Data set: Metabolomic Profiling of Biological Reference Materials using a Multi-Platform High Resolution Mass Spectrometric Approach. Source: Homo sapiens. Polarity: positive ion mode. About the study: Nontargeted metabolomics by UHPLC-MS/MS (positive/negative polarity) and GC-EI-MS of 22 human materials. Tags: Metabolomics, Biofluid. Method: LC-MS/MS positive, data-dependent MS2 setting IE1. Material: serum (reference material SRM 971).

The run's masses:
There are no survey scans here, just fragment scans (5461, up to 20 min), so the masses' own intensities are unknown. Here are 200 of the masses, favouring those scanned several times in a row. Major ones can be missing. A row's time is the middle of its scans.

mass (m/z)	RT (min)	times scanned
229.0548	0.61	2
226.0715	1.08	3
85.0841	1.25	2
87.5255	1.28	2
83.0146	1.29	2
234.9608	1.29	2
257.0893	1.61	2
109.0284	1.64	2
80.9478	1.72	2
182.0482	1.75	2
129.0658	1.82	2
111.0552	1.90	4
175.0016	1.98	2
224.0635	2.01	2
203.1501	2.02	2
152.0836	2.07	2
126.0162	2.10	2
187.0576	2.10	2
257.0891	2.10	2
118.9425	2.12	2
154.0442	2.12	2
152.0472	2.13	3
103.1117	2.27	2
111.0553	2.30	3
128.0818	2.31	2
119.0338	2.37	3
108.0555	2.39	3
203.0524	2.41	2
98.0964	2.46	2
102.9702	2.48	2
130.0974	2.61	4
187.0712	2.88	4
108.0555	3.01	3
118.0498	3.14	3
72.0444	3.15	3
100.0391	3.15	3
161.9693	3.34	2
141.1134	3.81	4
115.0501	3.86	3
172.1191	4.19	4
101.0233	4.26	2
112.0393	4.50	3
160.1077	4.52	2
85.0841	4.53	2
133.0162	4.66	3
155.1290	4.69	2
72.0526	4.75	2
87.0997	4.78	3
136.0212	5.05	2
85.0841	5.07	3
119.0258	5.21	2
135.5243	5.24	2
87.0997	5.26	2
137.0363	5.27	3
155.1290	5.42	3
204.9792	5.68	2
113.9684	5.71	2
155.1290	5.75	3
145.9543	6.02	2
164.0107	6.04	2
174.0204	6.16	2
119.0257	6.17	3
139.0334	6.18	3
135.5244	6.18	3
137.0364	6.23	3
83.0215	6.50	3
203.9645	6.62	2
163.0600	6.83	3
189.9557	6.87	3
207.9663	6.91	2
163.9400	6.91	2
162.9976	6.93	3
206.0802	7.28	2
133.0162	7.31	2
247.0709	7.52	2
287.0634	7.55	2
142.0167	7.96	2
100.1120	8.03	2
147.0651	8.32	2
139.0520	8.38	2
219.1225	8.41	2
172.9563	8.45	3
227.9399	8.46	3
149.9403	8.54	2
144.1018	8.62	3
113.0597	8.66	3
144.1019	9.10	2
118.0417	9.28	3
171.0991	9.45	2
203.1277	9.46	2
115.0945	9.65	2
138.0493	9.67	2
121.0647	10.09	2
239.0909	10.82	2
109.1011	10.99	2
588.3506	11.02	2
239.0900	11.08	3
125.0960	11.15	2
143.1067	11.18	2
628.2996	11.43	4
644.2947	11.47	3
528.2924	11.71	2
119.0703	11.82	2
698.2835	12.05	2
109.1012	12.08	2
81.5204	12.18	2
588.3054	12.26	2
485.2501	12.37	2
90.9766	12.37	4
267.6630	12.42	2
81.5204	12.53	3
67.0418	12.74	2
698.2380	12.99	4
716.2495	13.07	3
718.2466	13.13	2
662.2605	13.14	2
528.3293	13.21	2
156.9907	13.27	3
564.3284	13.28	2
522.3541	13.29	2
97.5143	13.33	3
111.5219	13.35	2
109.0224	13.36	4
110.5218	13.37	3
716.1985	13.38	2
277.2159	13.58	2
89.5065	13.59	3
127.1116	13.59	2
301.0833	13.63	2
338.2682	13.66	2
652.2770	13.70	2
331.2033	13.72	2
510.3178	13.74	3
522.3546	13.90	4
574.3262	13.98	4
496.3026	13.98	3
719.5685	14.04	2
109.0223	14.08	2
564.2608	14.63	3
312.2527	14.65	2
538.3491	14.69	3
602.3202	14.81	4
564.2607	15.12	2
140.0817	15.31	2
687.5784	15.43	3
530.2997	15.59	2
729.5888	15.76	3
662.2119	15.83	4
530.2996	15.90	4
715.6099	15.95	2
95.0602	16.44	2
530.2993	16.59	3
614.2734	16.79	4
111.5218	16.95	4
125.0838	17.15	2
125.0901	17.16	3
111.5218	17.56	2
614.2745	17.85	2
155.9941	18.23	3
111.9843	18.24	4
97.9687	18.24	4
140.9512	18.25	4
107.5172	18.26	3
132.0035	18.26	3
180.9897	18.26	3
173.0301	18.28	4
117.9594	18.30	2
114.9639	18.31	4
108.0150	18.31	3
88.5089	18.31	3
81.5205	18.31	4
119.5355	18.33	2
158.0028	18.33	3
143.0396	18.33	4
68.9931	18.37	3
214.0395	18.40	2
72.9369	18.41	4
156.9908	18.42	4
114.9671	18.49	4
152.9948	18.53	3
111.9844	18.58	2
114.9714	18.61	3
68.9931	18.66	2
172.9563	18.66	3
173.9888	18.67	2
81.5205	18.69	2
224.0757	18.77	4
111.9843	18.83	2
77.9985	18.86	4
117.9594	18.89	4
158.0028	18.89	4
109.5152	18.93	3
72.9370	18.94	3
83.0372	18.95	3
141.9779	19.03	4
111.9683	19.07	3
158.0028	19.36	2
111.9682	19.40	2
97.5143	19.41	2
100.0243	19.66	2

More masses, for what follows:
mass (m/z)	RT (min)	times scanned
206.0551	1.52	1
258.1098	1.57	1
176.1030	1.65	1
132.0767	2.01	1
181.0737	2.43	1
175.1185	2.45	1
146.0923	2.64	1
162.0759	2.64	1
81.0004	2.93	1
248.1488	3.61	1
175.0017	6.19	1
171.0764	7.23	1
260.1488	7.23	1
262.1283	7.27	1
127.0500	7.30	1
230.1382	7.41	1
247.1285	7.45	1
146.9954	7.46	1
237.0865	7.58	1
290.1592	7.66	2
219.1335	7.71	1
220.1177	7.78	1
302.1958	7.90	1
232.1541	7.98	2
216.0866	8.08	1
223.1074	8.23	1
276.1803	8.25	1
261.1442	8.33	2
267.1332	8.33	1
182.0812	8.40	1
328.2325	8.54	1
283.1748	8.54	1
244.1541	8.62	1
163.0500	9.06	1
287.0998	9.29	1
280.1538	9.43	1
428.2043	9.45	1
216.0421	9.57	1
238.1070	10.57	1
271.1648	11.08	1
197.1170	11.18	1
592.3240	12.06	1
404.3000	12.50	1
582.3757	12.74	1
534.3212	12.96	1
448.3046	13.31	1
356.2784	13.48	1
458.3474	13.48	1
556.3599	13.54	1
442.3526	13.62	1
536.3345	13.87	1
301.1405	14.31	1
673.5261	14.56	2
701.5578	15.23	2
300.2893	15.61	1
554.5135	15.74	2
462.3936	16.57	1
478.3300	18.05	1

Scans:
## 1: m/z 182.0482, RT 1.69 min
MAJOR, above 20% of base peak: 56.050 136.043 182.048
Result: Likely methionine sulfone, CS(=O)(=O)CCC(N)C(=O)O or a close isomer (C5H11NO4S, [M+H]+). Likely class: Carboxylic acids and derivatives.
Structure candidates for C5H11NO4S [M+H]+, most likely first:
- methionine sulfone, CS(=O)(=O)CCC(N)C(=O)O (0.47)
- not listed (0.53)
Peak assignments:
- 56.050: C3H6N+
- 136.043: C4H10NO2S+ (loss of CH2O2)
- 182.048: C5H12NO4S+ precursor

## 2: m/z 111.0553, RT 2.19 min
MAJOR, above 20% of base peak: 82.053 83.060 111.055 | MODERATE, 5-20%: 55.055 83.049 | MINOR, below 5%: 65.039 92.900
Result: [M+H]+ of C5H6N2O, probably Imidazole-4-acetaldehyde, O=CCc1c[nH]cn1.
Structure candidates for C5H6N2O [M+H]+, most likely first:
- Imidazole-4-acetaldehyde, O=CCc1c[nH]cn1 (0.73)
- not listed (0.27)
Peak assignments:
- 55.055: C4H7+ (loss of CN2O)
- 83.060: C4H7N2+ (loss of CO)
- 111.055: C5H7N2O+ precursor

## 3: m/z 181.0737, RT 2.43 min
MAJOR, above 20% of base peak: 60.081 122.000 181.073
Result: [M]+ of C6H14ClN2O2, probably 2-(chlorocarbamoyloxy)ethyl-trimethylazanium, C[N+](C)(C)CCOC(=O)NCl.
Structure candidates for C6H14ClN2O2 [M]+, most likely first:
- 2-(chlorocarbamoyloxy)ethyl-trimethylazanium, C[N+](C)(C)CCOC(=O)NCl (0.75)
- not listed (0.25)
Peak assignments:
- 60.081: C3H10N+ protonated trimethylamine
- 122.000: C3H5ClNO2+ (loss of C3H9N)
- 181.073: C6H14ClN2O2+ precursor

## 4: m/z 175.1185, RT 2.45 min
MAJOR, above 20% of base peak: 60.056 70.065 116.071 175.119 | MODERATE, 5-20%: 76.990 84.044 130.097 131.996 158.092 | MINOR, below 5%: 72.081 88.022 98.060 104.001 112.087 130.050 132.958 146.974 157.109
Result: C6H14N4O2, seen as [M+H]+. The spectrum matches Arginine, NC(CCCNC(=N)N)C(=O)O (MSI level 2).
Peak assignments:
- 70.065: C4H8N+
- 72.081: C4H10N+
- 112.087: C5H10N3+ (loss of CH5NO2)
- 116.071: C5H10NO2+ (loss of CH5N3)
- 130.097: C5H12N3O+ (loss of CH3NO)
- 157.109: C6H13N4O+ (loss of H2O)
- 158.092: C6H12N3O2+ (loss of NH3)
- 175.119: C6H15N4O2+ precursor

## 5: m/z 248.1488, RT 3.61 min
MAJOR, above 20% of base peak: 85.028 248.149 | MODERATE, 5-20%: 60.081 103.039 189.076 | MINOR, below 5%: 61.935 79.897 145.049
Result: acylcarnitine; CAR 4:0;O; C11H21NO5; [M+H]+.
Peak assignments:
- 60.081: C3H10N+
- 85.028: C4H5O2+
- 103.039: C4H7O3+
- 145.049: C6H9O4+
- 189.076: C8H13O5+ (loss of C3H9N)
- 248.149: C11H22NO5+ precursor

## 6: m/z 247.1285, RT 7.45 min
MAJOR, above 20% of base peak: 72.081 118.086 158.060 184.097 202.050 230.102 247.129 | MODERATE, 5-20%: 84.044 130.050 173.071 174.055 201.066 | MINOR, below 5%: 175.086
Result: [M+H]+ of C10H18N2O5; best candidate, uncertain: gamma-glutamylvaline, CC(C)C(NC(=O)CCC(N)C(=O)O)C(=O)O.
Structure candidates for C10H18N2O5 [M+H]+, most likely first:
- gamma-glutamylvaline, CC(C)C(NC(=O)CCC(N)C(=O)O)C(=O)O (0.67)
- 2-amino-5-[[(1S)-1-carboxybutyl]amino]-5-oxopentanoic acid, CCCC(NC(=O)CCC(N)C(=O)O)C(=O)O (0.04)
- not listed (0.29)
Peak assignments:
- 72.081: C4H10N+
- 84.044: C4H6NO+
- 118.086: C5H12NO2+
- 130.050: C5H8NO3+
- 158.060: C10H8NO+
- 175.086: C10H11N2O+
- 184.097: C9H14NO3+ (loss of CH5NO2)
- 230.102: C10H16NO5+ (loss of NH3)
- 247.129: C10H19N2O5+ precursor

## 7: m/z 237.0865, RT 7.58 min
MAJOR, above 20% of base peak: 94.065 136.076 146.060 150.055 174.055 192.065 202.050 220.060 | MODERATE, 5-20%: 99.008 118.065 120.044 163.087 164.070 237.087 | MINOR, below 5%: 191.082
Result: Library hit: Formylkynurenine; C11H12N2O4; [M+H]+; c1(NC=O)ccccc1C(=O)CC(N)C(=O)O.
Peak assignments:
- 94.065: C6H8N+
- 99.008: C4H3O3+
- 118.065: C8H8N+
- 120.044: C7H6NO+
- 136.076: C8H10NO+
- 146.060: C9H8NO+ (loss of C2H5NO3)
- 150.055: C8H8NO2+ (loss of C3H5NO2)
- 163.087: C9H11N2O+ (loss of C2H2O3)
- 164.070: C9H10NO2+ (loss of C2H3NO2)
- 174.055: C10H8NO2+ (loss of CH5NO2)
- 191.082: C10H11N2O2+ (loss of CH2O2)
- 192.065: C10H10NO3+ (loss of CH3NO)
- 202.050: C11H8NO3+ (loss of H2O + NH3)
- 220.060: C11H10NO4+ (loss of NH3)
- 237.087: C11H13N2O4+ precursor

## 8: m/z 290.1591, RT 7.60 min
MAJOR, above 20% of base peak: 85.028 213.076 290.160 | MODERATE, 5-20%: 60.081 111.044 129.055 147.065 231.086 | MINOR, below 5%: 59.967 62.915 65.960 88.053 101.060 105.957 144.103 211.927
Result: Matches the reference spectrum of CAR 6:1;O2: C13H23NO6, ion [M+H]+.
Peak assignments:
- 60.081: C3H10N+
- 85.028: C4H5O2+
- 111.044: C6H7O2+
- 129.055: C6H9O3+
- 144.103: C7H14NO2+
- 213.076: C10H13O5+
- 231.086: C10H15O6+ (loss of C3H9N)
- 290.160: C13H24NO6+ precursor

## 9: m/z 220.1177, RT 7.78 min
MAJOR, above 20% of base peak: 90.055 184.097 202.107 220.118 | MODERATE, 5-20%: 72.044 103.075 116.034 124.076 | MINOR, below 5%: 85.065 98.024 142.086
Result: [M+H]+ of pantothenic acid (C9H17NO5); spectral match. CC(C)(CO)C(O)C(=O)NCCC(=O)O.
Peak assignments:
- 72.044: C3H6NO+
- 85.065: C5H9O+
- 90.055: C3H8NO2+
- 98.024: C4H4NO2+
- 103.075: C5H11O2+
- 116.034: C4H6NO3+
- 124.076: C7H10NO+
- 142.086: C7H12NO2+ (loss of C2H6O3)
- 184.097: C9H14NO3+ (loss of 2 H2O)
- 202.107: C9H16NO4+ (loss of H2O)
- 220.118: C9H18NO5+ precursor

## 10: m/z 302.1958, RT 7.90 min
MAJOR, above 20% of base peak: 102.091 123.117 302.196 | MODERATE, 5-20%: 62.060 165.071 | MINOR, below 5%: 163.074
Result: [M+H]+ of C15H27NO5; best candidate, uncertain: CC1(C)CC(OC(=O)CCC(=O)O)CC(C)(C)N1CCO.
Structure candidates for C15H27NO5 [M+H]+, most likely first:
- CC1(C)CC(OC(=O)CCC(=O)O)CC(C)(C)N1CCO (0.64)
- CC1(C)CC(O)CC(C)(C)N1CCOC(=O)CCC(=O)O (0.05)
- CCON1C(C)(C)CC(OC(=O)CCC(=O)O)CC1(C)C (0.04)
- CC(O)N1C(C)(C)CC(OC(=O)CCC(=O)O)CC1(C)C (0.03)
- not listed (0.24)
Peak assignments:
- 62.060: C2H8NO+
- 102.091: C5H12NO+
- 123.117: C9H15+
- 163.074: C10H11O2+
- 302.196: C15H28NO5+ precursor

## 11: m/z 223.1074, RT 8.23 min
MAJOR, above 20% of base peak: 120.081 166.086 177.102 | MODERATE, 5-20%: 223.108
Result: Glycyl-phenylalanine, NCC(=O)NC(Cc1ccccc1)C(=O)O or a close isomer (C11H14N2O3, [M+H]+).
Peak assignments:
- 120.081: C8H10N+
- 166.086: C9H12NO2+ (loss of C2H3NO)
- 177.102: C10H13N2O+ (loss of CH2O2)
- 223.108: C11H15N2O3+ precursor

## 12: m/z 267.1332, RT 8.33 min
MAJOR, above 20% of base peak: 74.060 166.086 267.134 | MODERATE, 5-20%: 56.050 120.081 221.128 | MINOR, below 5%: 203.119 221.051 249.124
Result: Level 2: H-Thr-Phe-OH | C13H18N2O4 | [M+H]+ | c1cccc(CC(NC(=O)C(N)C(C)O)C(=O)O)c1.
Peak assignments:
- 56.050: C3H6N+
- 74.060: C3H8NO+
- 120.081: C8H10N+ phenylalanine immonium
- 166.086: C9H12NO2+
- 221.128: C12H17N2O2+ (loss of CH2O2)
- 249.124: C13H17N2O3+ (loss of H2O)
- 267.134: C13H19N2O4+ precursor

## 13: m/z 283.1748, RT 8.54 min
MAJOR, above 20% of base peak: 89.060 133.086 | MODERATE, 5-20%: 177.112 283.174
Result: [M+H]+ of C12H26O7, probably Hexaethylene glycol, OCCOCCOCCOCCOCCOCCO.
Structure candidates for C12H26O7 [M+H]+, most likely first:
- Hexaethylene glycol, OCCOCCOCCOCCOCCOCCO (0.82)
- not listed (0.18)
Peak assignments:
- 89.060: C4H9O2+
- 133.086: C6H13O3+
- 177.112: C8H17O4+
- 283.174: C12H27O7+ precursor

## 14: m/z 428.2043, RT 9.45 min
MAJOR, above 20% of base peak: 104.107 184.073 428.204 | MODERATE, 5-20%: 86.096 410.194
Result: Likely the lipid LPC 9:1;O2 (C17H34NO9P, [M+H]+).
Peak assignments:
- 86.096: C5H12N+
- 104.107: C5H14NO+
- 184.073: C5H15NO4P+
- 410.194: C17H33NO8P+ (loss of H2O)
- 428.204: C17H35NO9P+ precursor

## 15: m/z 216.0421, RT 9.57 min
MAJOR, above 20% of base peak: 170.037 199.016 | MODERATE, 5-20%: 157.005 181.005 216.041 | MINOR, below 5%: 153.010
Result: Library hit: 3-Chlorotyrosine; C9H10ClNO3; [M+H]+; NC(Cc1ccc(O)c(Cl)c1)C(=O)O.
Peak assignments:
- 153.010: C8H6ClO+ (loss of CH5NO2)
- 157.005: C7H6ClO2+ (loss of C2H5NO)
- 170.037: C8H9ClNO+ (loss of CH2O2)
- 181.005: C9H6ClO2+ (loss of H2O + NH3)
- 199.016: C9H8ClO3+ (loss of NH3)
- 216.041: C9H11ClNO3+ precursor

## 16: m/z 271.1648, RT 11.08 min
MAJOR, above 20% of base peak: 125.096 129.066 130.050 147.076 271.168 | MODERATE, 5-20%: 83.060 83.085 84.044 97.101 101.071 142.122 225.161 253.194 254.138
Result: FA 8:1 amide of glutamine, C13H22N2O4, [M+H]+ (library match).
Peak assignments:
- 83.060: C4H7N2+
- 83.085: C6H11+
- 84.044: C4H6NO+
- 97.101: C7H13+
- 101.071: C4H9N2O+
- 125.096: C8H13O+
- 129.066: C5H9N2O2+
- 130.050: C5H8NO3+
- 142.122: C8H16NO+
- 147.076: C5H11N2O3+
- 254.138: C13H20NO4+ (loss of NH3)
- 271.168: C13H23N2O4+ precursor

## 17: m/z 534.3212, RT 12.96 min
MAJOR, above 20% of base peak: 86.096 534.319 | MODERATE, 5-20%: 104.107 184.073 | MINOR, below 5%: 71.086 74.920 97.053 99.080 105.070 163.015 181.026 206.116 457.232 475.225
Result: A weak lead: PC 18:2, C26H48NO8P, [M+H]+.
Peak assignments:
- 71.086: C5H11+
- 86.096: C5H12N+
- 99.080: C6H11O+
- 104.107: C5H14NO+
- 105.070: C8H9+
- 163.015: C5H8O4P+
- 181.026: C5H10O5P+
- 184.073: C5H15NO4P+
- 534.319: C26H49NO8P+ precursor

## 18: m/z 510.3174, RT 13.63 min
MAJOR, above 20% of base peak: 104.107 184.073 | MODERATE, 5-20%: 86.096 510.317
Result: A weak lead: LPC 16:1;O, C24H48NO8P, [M+H]+.
Peak assignments:
- 86.096: C5H12N+
- 104.107: C5H14NO+
- 184.073: C5H15NO4P+
- 510.317: C24H49NO8P+ precursor

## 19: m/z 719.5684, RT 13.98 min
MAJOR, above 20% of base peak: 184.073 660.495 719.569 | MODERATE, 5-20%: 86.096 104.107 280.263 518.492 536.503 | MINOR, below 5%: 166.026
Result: A weak lead: SM 34:1;O3, C39H79N2O7P, [M+H]+.
Peak assignments:
- 86.096: C5H12N+
- 104.107: C5H14NO+
- 166.026: C4H9NO4P+
- 184.073: C5H15NO4P+
- 280.263: C18H34NO+
- 518.492: C34H64NO2+
- 536.503: C34H66NO3+
- 660.495: C36H71NO7P+ (loss of C3H9N)
- 719.569: C39H80N2O7P+ precursor

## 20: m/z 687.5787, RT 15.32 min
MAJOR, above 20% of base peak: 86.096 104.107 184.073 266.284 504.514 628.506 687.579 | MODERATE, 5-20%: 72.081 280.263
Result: Likely the lipid SM 34:0;O2 (C39H81N2O6P, [M+H-H2O]+).
Peak assignments:
- 72.081: C4H10N+
- 86.096: C5H12N+
- 104.107: C5H14NO+
- 184.073: C5H15NO4P+
- 266.284: C18H36N+
- 280.263: C18H34NO+
- 504.514: C34H66NO+
- 628.506: C36H71NO5P+ (loss of C3H9N)
- 687.579: C39H80N2O5P+ precursor

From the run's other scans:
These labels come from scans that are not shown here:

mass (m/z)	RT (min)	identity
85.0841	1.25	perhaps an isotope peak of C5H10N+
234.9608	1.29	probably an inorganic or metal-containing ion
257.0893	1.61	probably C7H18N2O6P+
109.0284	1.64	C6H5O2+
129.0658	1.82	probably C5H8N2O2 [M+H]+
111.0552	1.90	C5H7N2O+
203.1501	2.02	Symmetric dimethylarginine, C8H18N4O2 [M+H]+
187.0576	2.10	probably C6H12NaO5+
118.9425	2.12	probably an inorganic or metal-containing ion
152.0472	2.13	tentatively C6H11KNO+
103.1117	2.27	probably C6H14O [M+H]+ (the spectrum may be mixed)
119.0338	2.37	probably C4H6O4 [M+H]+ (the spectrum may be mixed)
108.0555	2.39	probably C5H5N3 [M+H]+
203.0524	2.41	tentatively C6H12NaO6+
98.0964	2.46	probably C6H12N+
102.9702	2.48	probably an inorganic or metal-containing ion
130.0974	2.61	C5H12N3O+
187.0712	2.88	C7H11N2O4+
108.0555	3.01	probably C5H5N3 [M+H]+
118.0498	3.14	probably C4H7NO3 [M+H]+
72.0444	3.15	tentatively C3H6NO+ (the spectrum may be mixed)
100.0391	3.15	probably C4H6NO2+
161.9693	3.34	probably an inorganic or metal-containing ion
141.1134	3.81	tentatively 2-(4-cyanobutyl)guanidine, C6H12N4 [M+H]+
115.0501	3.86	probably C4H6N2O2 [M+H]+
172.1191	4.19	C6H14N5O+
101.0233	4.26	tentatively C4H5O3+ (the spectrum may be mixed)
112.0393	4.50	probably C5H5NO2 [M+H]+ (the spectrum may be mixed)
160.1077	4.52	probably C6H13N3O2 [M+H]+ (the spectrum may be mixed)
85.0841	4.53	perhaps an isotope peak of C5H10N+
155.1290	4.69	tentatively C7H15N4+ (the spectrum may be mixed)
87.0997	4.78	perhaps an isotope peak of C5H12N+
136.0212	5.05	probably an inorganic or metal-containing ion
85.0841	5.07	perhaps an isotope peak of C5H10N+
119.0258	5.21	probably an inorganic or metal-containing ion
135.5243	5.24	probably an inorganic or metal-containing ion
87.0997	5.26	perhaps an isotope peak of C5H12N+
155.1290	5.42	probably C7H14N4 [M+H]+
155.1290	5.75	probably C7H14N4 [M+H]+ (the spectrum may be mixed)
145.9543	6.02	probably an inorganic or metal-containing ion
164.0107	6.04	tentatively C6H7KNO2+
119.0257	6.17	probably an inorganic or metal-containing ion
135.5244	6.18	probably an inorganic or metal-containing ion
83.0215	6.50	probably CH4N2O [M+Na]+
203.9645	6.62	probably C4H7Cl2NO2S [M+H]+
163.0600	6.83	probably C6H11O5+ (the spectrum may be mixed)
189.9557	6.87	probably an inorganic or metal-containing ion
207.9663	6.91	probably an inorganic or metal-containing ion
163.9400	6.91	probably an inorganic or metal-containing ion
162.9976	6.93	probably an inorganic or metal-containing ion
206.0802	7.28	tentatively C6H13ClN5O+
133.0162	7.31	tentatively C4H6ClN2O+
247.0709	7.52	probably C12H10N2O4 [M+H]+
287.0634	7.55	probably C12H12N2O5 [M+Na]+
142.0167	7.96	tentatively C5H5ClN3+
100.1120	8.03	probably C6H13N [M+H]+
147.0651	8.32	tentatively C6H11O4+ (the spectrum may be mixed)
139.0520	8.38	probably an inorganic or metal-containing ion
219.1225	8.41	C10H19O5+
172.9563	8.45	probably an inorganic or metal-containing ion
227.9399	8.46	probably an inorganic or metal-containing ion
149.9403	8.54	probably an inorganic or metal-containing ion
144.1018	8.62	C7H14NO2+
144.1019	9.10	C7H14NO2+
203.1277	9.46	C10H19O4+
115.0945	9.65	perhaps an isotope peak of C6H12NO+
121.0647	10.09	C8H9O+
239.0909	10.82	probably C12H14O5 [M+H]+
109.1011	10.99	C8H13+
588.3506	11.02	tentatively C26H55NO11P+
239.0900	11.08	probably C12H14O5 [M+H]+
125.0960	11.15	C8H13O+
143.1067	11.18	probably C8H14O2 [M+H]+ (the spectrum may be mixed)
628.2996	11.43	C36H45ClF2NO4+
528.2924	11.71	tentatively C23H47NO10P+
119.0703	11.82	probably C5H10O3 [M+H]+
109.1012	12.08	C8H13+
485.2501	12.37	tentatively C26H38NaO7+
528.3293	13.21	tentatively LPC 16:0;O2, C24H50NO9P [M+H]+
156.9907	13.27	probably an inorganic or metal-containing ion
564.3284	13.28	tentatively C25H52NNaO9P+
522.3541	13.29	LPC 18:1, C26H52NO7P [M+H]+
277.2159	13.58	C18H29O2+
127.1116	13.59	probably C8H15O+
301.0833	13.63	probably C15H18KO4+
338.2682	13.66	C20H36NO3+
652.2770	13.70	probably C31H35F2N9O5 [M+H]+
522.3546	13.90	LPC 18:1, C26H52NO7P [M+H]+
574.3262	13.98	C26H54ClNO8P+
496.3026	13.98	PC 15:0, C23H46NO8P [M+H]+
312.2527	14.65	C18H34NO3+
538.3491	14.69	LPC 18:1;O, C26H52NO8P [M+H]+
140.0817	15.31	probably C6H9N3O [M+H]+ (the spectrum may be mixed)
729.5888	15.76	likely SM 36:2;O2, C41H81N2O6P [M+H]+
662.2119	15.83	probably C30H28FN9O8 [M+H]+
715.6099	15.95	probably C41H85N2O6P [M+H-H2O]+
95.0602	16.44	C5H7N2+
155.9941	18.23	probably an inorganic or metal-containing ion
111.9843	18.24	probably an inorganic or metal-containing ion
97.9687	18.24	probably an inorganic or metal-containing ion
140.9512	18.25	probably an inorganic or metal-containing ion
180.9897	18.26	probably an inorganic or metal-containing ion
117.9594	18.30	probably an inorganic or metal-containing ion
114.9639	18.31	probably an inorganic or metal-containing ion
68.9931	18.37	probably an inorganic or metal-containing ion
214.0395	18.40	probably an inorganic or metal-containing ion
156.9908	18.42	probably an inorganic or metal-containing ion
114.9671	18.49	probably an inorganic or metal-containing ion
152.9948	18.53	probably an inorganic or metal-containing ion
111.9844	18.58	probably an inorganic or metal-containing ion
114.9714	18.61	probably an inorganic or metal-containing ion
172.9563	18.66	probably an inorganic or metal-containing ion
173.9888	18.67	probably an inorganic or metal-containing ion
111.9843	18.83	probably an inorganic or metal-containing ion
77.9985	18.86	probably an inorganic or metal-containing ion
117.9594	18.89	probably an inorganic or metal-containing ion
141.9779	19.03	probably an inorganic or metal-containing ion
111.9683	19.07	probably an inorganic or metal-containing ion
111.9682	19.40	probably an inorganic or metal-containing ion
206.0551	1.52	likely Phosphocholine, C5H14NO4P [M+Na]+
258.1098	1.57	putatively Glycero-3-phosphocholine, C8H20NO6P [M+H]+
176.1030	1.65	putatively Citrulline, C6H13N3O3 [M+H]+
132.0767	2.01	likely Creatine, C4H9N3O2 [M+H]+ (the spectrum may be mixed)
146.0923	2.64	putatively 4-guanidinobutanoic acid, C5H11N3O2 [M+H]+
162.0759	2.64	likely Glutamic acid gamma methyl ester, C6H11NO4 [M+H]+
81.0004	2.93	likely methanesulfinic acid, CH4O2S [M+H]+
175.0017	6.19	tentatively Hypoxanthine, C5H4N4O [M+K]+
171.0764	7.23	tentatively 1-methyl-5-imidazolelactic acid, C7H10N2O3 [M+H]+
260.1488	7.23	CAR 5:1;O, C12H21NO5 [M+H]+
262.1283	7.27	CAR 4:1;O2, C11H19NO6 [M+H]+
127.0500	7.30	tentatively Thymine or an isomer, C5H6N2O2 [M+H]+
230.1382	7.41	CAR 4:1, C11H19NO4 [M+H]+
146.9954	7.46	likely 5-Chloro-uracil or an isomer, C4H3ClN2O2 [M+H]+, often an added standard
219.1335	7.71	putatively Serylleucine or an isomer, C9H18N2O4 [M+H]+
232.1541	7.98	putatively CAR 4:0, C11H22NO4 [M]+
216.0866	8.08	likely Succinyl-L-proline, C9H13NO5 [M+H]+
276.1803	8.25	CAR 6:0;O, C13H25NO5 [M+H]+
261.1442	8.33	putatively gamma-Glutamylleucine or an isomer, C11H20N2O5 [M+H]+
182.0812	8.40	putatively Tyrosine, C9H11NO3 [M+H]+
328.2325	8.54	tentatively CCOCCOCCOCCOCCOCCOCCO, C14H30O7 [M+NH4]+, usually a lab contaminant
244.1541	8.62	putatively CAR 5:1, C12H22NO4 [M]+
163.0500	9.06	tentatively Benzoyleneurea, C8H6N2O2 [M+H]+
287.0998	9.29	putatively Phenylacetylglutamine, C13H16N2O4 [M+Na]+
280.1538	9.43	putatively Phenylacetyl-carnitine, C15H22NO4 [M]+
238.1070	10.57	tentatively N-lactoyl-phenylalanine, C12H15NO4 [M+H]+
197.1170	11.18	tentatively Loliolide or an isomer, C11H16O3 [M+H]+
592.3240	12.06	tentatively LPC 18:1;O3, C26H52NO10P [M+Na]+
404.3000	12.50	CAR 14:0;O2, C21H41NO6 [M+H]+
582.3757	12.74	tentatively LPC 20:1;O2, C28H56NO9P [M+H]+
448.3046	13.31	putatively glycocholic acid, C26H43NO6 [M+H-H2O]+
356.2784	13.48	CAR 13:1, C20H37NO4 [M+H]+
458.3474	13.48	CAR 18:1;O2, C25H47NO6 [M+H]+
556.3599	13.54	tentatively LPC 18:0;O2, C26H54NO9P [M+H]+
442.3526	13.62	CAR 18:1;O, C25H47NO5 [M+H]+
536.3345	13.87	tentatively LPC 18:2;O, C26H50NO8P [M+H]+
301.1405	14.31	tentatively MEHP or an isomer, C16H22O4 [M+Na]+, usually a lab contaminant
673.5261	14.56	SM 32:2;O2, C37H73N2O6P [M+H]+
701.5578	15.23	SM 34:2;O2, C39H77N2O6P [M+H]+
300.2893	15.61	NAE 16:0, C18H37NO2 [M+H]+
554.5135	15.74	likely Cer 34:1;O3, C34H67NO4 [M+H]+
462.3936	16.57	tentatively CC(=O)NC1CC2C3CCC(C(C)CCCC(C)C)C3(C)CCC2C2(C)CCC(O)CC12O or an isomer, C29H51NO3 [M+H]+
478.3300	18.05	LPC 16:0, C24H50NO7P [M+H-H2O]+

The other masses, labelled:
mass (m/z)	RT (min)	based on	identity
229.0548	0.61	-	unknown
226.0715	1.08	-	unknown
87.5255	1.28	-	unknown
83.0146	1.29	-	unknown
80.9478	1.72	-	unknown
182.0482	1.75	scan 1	likely methionine sulfone or an isomer, C5H11NO4S [M+H]+
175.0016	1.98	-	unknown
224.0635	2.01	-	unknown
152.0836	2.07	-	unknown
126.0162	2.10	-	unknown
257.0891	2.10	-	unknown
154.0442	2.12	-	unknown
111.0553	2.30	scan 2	likely Imidazole-4-acetaldehyde, C5H6N2O [M+H]+
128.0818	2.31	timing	probably [M+NH4]+ of the molecule that gives 111.0553 (likely Imidazole-4-acetaldehyde)
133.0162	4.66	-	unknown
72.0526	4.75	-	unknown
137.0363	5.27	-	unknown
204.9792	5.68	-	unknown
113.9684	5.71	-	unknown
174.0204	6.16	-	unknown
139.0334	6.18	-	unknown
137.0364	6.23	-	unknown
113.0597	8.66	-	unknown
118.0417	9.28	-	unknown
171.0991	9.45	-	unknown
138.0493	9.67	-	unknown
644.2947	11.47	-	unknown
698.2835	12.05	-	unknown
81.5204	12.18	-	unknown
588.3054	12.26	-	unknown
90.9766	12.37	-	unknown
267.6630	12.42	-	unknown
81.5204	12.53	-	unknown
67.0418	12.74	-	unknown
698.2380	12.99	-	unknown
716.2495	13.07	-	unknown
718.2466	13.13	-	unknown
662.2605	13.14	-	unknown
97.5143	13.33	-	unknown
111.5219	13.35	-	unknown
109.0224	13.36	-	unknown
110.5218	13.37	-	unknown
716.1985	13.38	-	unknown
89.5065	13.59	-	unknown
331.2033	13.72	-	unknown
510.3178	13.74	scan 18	tentatively LPC 16:1;O, C24H48NO8P [M+H]+
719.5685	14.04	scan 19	tentatively SM 34:1;O3, C39H79N2O7P [M+H]+
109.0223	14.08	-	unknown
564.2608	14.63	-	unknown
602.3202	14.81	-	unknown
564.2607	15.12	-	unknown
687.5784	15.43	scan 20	likely SM 34:0;O2, C39H81N2O6P [M+H-H2O]+
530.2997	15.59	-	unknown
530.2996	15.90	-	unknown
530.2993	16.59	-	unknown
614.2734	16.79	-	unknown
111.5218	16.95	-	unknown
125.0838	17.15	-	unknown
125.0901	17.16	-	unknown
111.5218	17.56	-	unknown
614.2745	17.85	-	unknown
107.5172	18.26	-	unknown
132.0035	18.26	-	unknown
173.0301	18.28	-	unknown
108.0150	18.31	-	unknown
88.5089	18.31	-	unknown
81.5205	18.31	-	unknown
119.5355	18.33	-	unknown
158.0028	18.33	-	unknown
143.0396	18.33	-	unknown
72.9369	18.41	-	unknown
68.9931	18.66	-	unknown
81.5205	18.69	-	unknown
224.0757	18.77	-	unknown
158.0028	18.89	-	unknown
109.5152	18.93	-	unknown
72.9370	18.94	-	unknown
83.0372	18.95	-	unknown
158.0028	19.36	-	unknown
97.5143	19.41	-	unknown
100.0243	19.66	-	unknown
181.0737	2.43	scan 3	likely 2-(chlorocarbamoyloxy)ethyl-trimethylazanium, C6H14ClN2O2 [M]+
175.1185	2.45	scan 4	putatively Arginine, C6H14N4O2 [M+H]+
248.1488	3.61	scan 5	CAR 4:0;O, C11H21NO5 [M+H]+
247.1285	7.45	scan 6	tentatively gamma-glutamylvaline, C10H18N2O5 [M+H]+
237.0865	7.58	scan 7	putatively Formylkynurenine, C11H12N2O4 [M+H]+
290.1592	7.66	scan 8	putatively CAR 6:1;O2, C13H23NO6 [M+H]+
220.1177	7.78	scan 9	putatively pantothenic acid, C9H17NO5 [M+H]+
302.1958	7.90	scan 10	tentatively CC1(C)CC(OC(=O)CCC(=O)O)CC(C)(C)N1CCO, C15H27NO5 [M+H]+, usually a lab contaminant
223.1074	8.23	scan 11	Glycyl-phenylalanine or an isomer, C11H14N2O3 [M+H]+
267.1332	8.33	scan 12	putatively H-Thr-Phe-OH, C13H18N2O4 [M+H]+
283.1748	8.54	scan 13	likely Hexaethylene glycol, C12H26O7 [M+H]+, usually a lab contaminant
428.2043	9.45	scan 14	likely LPC 9:1;O2, C17H34NO9P [M+H]+
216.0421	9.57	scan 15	putatively 3-Chlorotyrosine, C9H10ClNO3 [M+H]+
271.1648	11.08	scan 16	putatively FA 8:1 amide of glutamine, C13H22N2O4 [M+H]+
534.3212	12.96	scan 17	tentatively PC 18:2, C26H48NO8P [M+H]+

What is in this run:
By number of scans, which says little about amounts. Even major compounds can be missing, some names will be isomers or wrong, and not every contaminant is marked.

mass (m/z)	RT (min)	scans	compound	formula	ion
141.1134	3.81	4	tentatively 2-(4-cyanobutyl)guanidine	C6H12N4	[M+H]+
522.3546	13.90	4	LPC 18:1	C26H52NO7P	[M+H]+
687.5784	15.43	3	likely SM 34:0;O2	C39H81N2O6P	[M+H-H2O]+
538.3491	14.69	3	LPC 18:1;O	C26H52NO8P	[M+H]+
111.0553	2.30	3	likely Imidazole-4-acetaldehyde	C5H6N2O	[M+H]+
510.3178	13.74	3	tentatively LPC 16:1;O	C24H48NO8P	[M+H]+
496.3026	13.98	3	PC 15:0	C23H46NO8P	[M+H]+
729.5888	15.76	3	likely SM 36:2;O2	C41H81N2O6P	[M+H]+
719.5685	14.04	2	tentatively SM 34:1;O3	C39H79N2O7P	[M+H]+
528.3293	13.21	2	tentatively LPC 16:0;O2	C24H50NO9P	[M+H]+
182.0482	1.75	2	likely methionine sulfone or an isomer	C5H11NO4S	[M+H]+
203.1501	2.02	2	Symmetric dimethylarginine	C8H18N4O2	[M+H]+
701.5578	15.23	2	SM 34:2;O2	C39H77N2O6P	[M+H]+
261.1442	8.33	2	putatively gamma-Glutamylleucine or an isomer	C11H20N2O5	[M+H]+
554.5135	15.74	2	likely Cer 34:1;O3	C34H67NO4	[M+H]+
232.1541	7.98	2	putatively CAR 4:0	C11H22NO4	[M]+
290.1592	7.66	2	putatively CAR 6:1;O2	C13H23NO6	[M+H]+
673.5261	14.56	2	SM 32:2;O2	C37H73N2O6P	[M+H]+
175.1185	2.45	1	putatively Arginine	C6H14N4O2	[M+H]+
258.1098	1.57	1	putatively Glycero-3-phosphocholine	C8H20NO6P	[M+H]+
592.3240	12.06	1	tentatively LPC 18:1;O3	C26H52NO10P	[M+Na]+
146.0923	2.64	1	putatively 4-guanidinobutanoic acid	C5H11N3O2	[M+H]+
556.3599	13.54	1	tentatively LPC 18:0;O2	C26H54NO9P	[M+H]+
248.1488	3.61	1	CAR 4:0;O	C11H21NO5	[M+H]+
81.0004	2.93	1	likely methanesulfinic acid	CH4O2S	[M+H]+
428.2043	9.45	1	likely LPC 9:1;O2	C17H34NO9P	[M+H]+
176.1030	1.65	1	putatively Citrulline	C6H13N3O3	[M+H]+
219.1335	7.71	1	putatively Serylleucine or an isomer	C9H18N2O4	[M+H]+
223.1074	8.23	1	Glycyl-phenylalanine or an isomer	C11H14N2O3	[M+H]+
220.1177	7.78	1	putatively pantothenic acid	C9H17NO5	[M+H]+
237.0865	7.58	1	putatively Formylkynurenine	C11H12N2O4	[M+H]+
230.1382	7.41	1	CAR 4:1	C11H19NO4	[M+H]+
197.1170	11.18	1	tentatively Loliolide or an isomer	C11H16O3	[M+H]+
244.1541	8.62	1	putatively CAR 5:1	C12H22NO4	[M]+
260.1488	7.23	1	CAR 5:1;O	C12H21NO5	[M+H]+
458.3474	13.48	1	CAR 18:1;O2	C25H47NO6	[M+H]+
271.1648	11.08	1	putatively FA 8:1 amide of glutamine	C13H22N2O4	[M+H]+
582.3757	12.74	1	tentatively LPC 20:1;O2	C28H56NO9P	[M+H]+
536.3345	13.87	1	tentatively LPC 18:2;O	C26H50NO8P	[M+H]+
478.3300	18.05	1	LPC 16:0	C24H50NO7P	[M+H-H2O]+
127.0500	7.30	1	tentatively Thymine or an isomer	C5H6N2O2	[M+H]+
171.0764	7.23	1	tentatively 1-methyl-5-imidazolelactic acid	C7H10N2O3	[M+H]+
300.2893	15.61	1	NAE 16:0	C18H37NO2	[M+H]+
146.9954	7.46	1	likely 5-Chloro-uracil or an isomer, often an added standard	C4H3ClN2O2	[M+H]+
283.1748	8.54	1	likely Hexaethylene glycol, usually a lab contaminant	C12H26O7	[M+H]+
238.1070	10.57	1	tentatively N-lactoyl-phenylalanine	C12H15NO4	[M+H]+
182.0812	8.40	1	putatively Tyrosine	C9H11NO3	[M+H]+
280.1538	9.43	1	putatively Phenylacetyl-carnitine	C15H22NO4	[M]+
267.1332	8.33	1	putatively H-Thr-Phe-OH	C13H18N2O4	[M+H]+
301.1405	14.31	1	tentatively MEHP or an isomer, usually a lab contaminant	C16H22O4	[M+Na]+
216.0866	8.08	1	likely Succinyl-L-proline	C9H13NO5	[M+H]+
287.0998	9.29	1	putatively Phenylacetylglutamine	C13H16N2O4	[M+Na]+
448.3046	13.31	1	putatively glycocholic acid	C26H43NO6	[M+H-H2O]+
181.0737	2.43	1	likely 2-(chlorocarbamoyloxy)ethyl-trimethylazanium	C6H14ClN2O2	[M]+
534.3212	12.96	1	tentatively PC 18:2	C26H48NO8P	[M+H]+
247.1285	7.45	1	tentatively gamma-glutamylvaline	C10H18N2O5	[M+H]+
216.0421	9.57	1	putatively 3-Chlorotyrosine	C9H10ClNO3	[M+H]+
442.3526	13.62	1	CAR 18:1;O	C25H47NO5	[M+H]+
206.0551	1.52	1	likely Phosphocholine	C5H14NO4P	[M+Na]+
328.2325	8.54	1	tentatively CCOCCOCCOCCOCCOCCOCCO, usually a lab contaminant	C14H30O7	[M+NH4]+
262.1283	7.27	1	CAR 4:1;O2	C11H19NO6	[M+H]+
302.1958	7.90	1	tentatively CC1(C)CC(OC(=O)CCC(=O)O)CC(C)(C)N1CCO, usually a lab contaminant	C15H27NO5	[M+H]+
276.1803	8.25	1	CAR 6:0;O	C13H25NO5	[M+H]+
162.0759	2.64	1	likely Glutamic acid gamma methyl ester	C6H11NO4	[M+H]+
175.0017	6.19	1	tentatively Hypoxanthine	C5H4N4O	[M+K]+
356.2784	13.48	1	CAR 13:1	C20H37NO4	[M+H]+
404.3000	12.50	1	CAR 14:0;O2	C21H41NO6	[M+H]+
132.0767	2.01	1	likely Creatine (the spectrum may be mixed)	C4H9N3O2	[M+H]+
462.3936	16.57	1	tentatively CC(=O)NC1CC2C3CCC(C(C)CCCC(C)C)C3(C)CCC2C2(C)CCC(O)CC12O or an isomer	C29H51NO3	[M+H]+
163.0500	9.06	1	tentatively Benzoyleneurea	C8H6N2O2	[M+H]+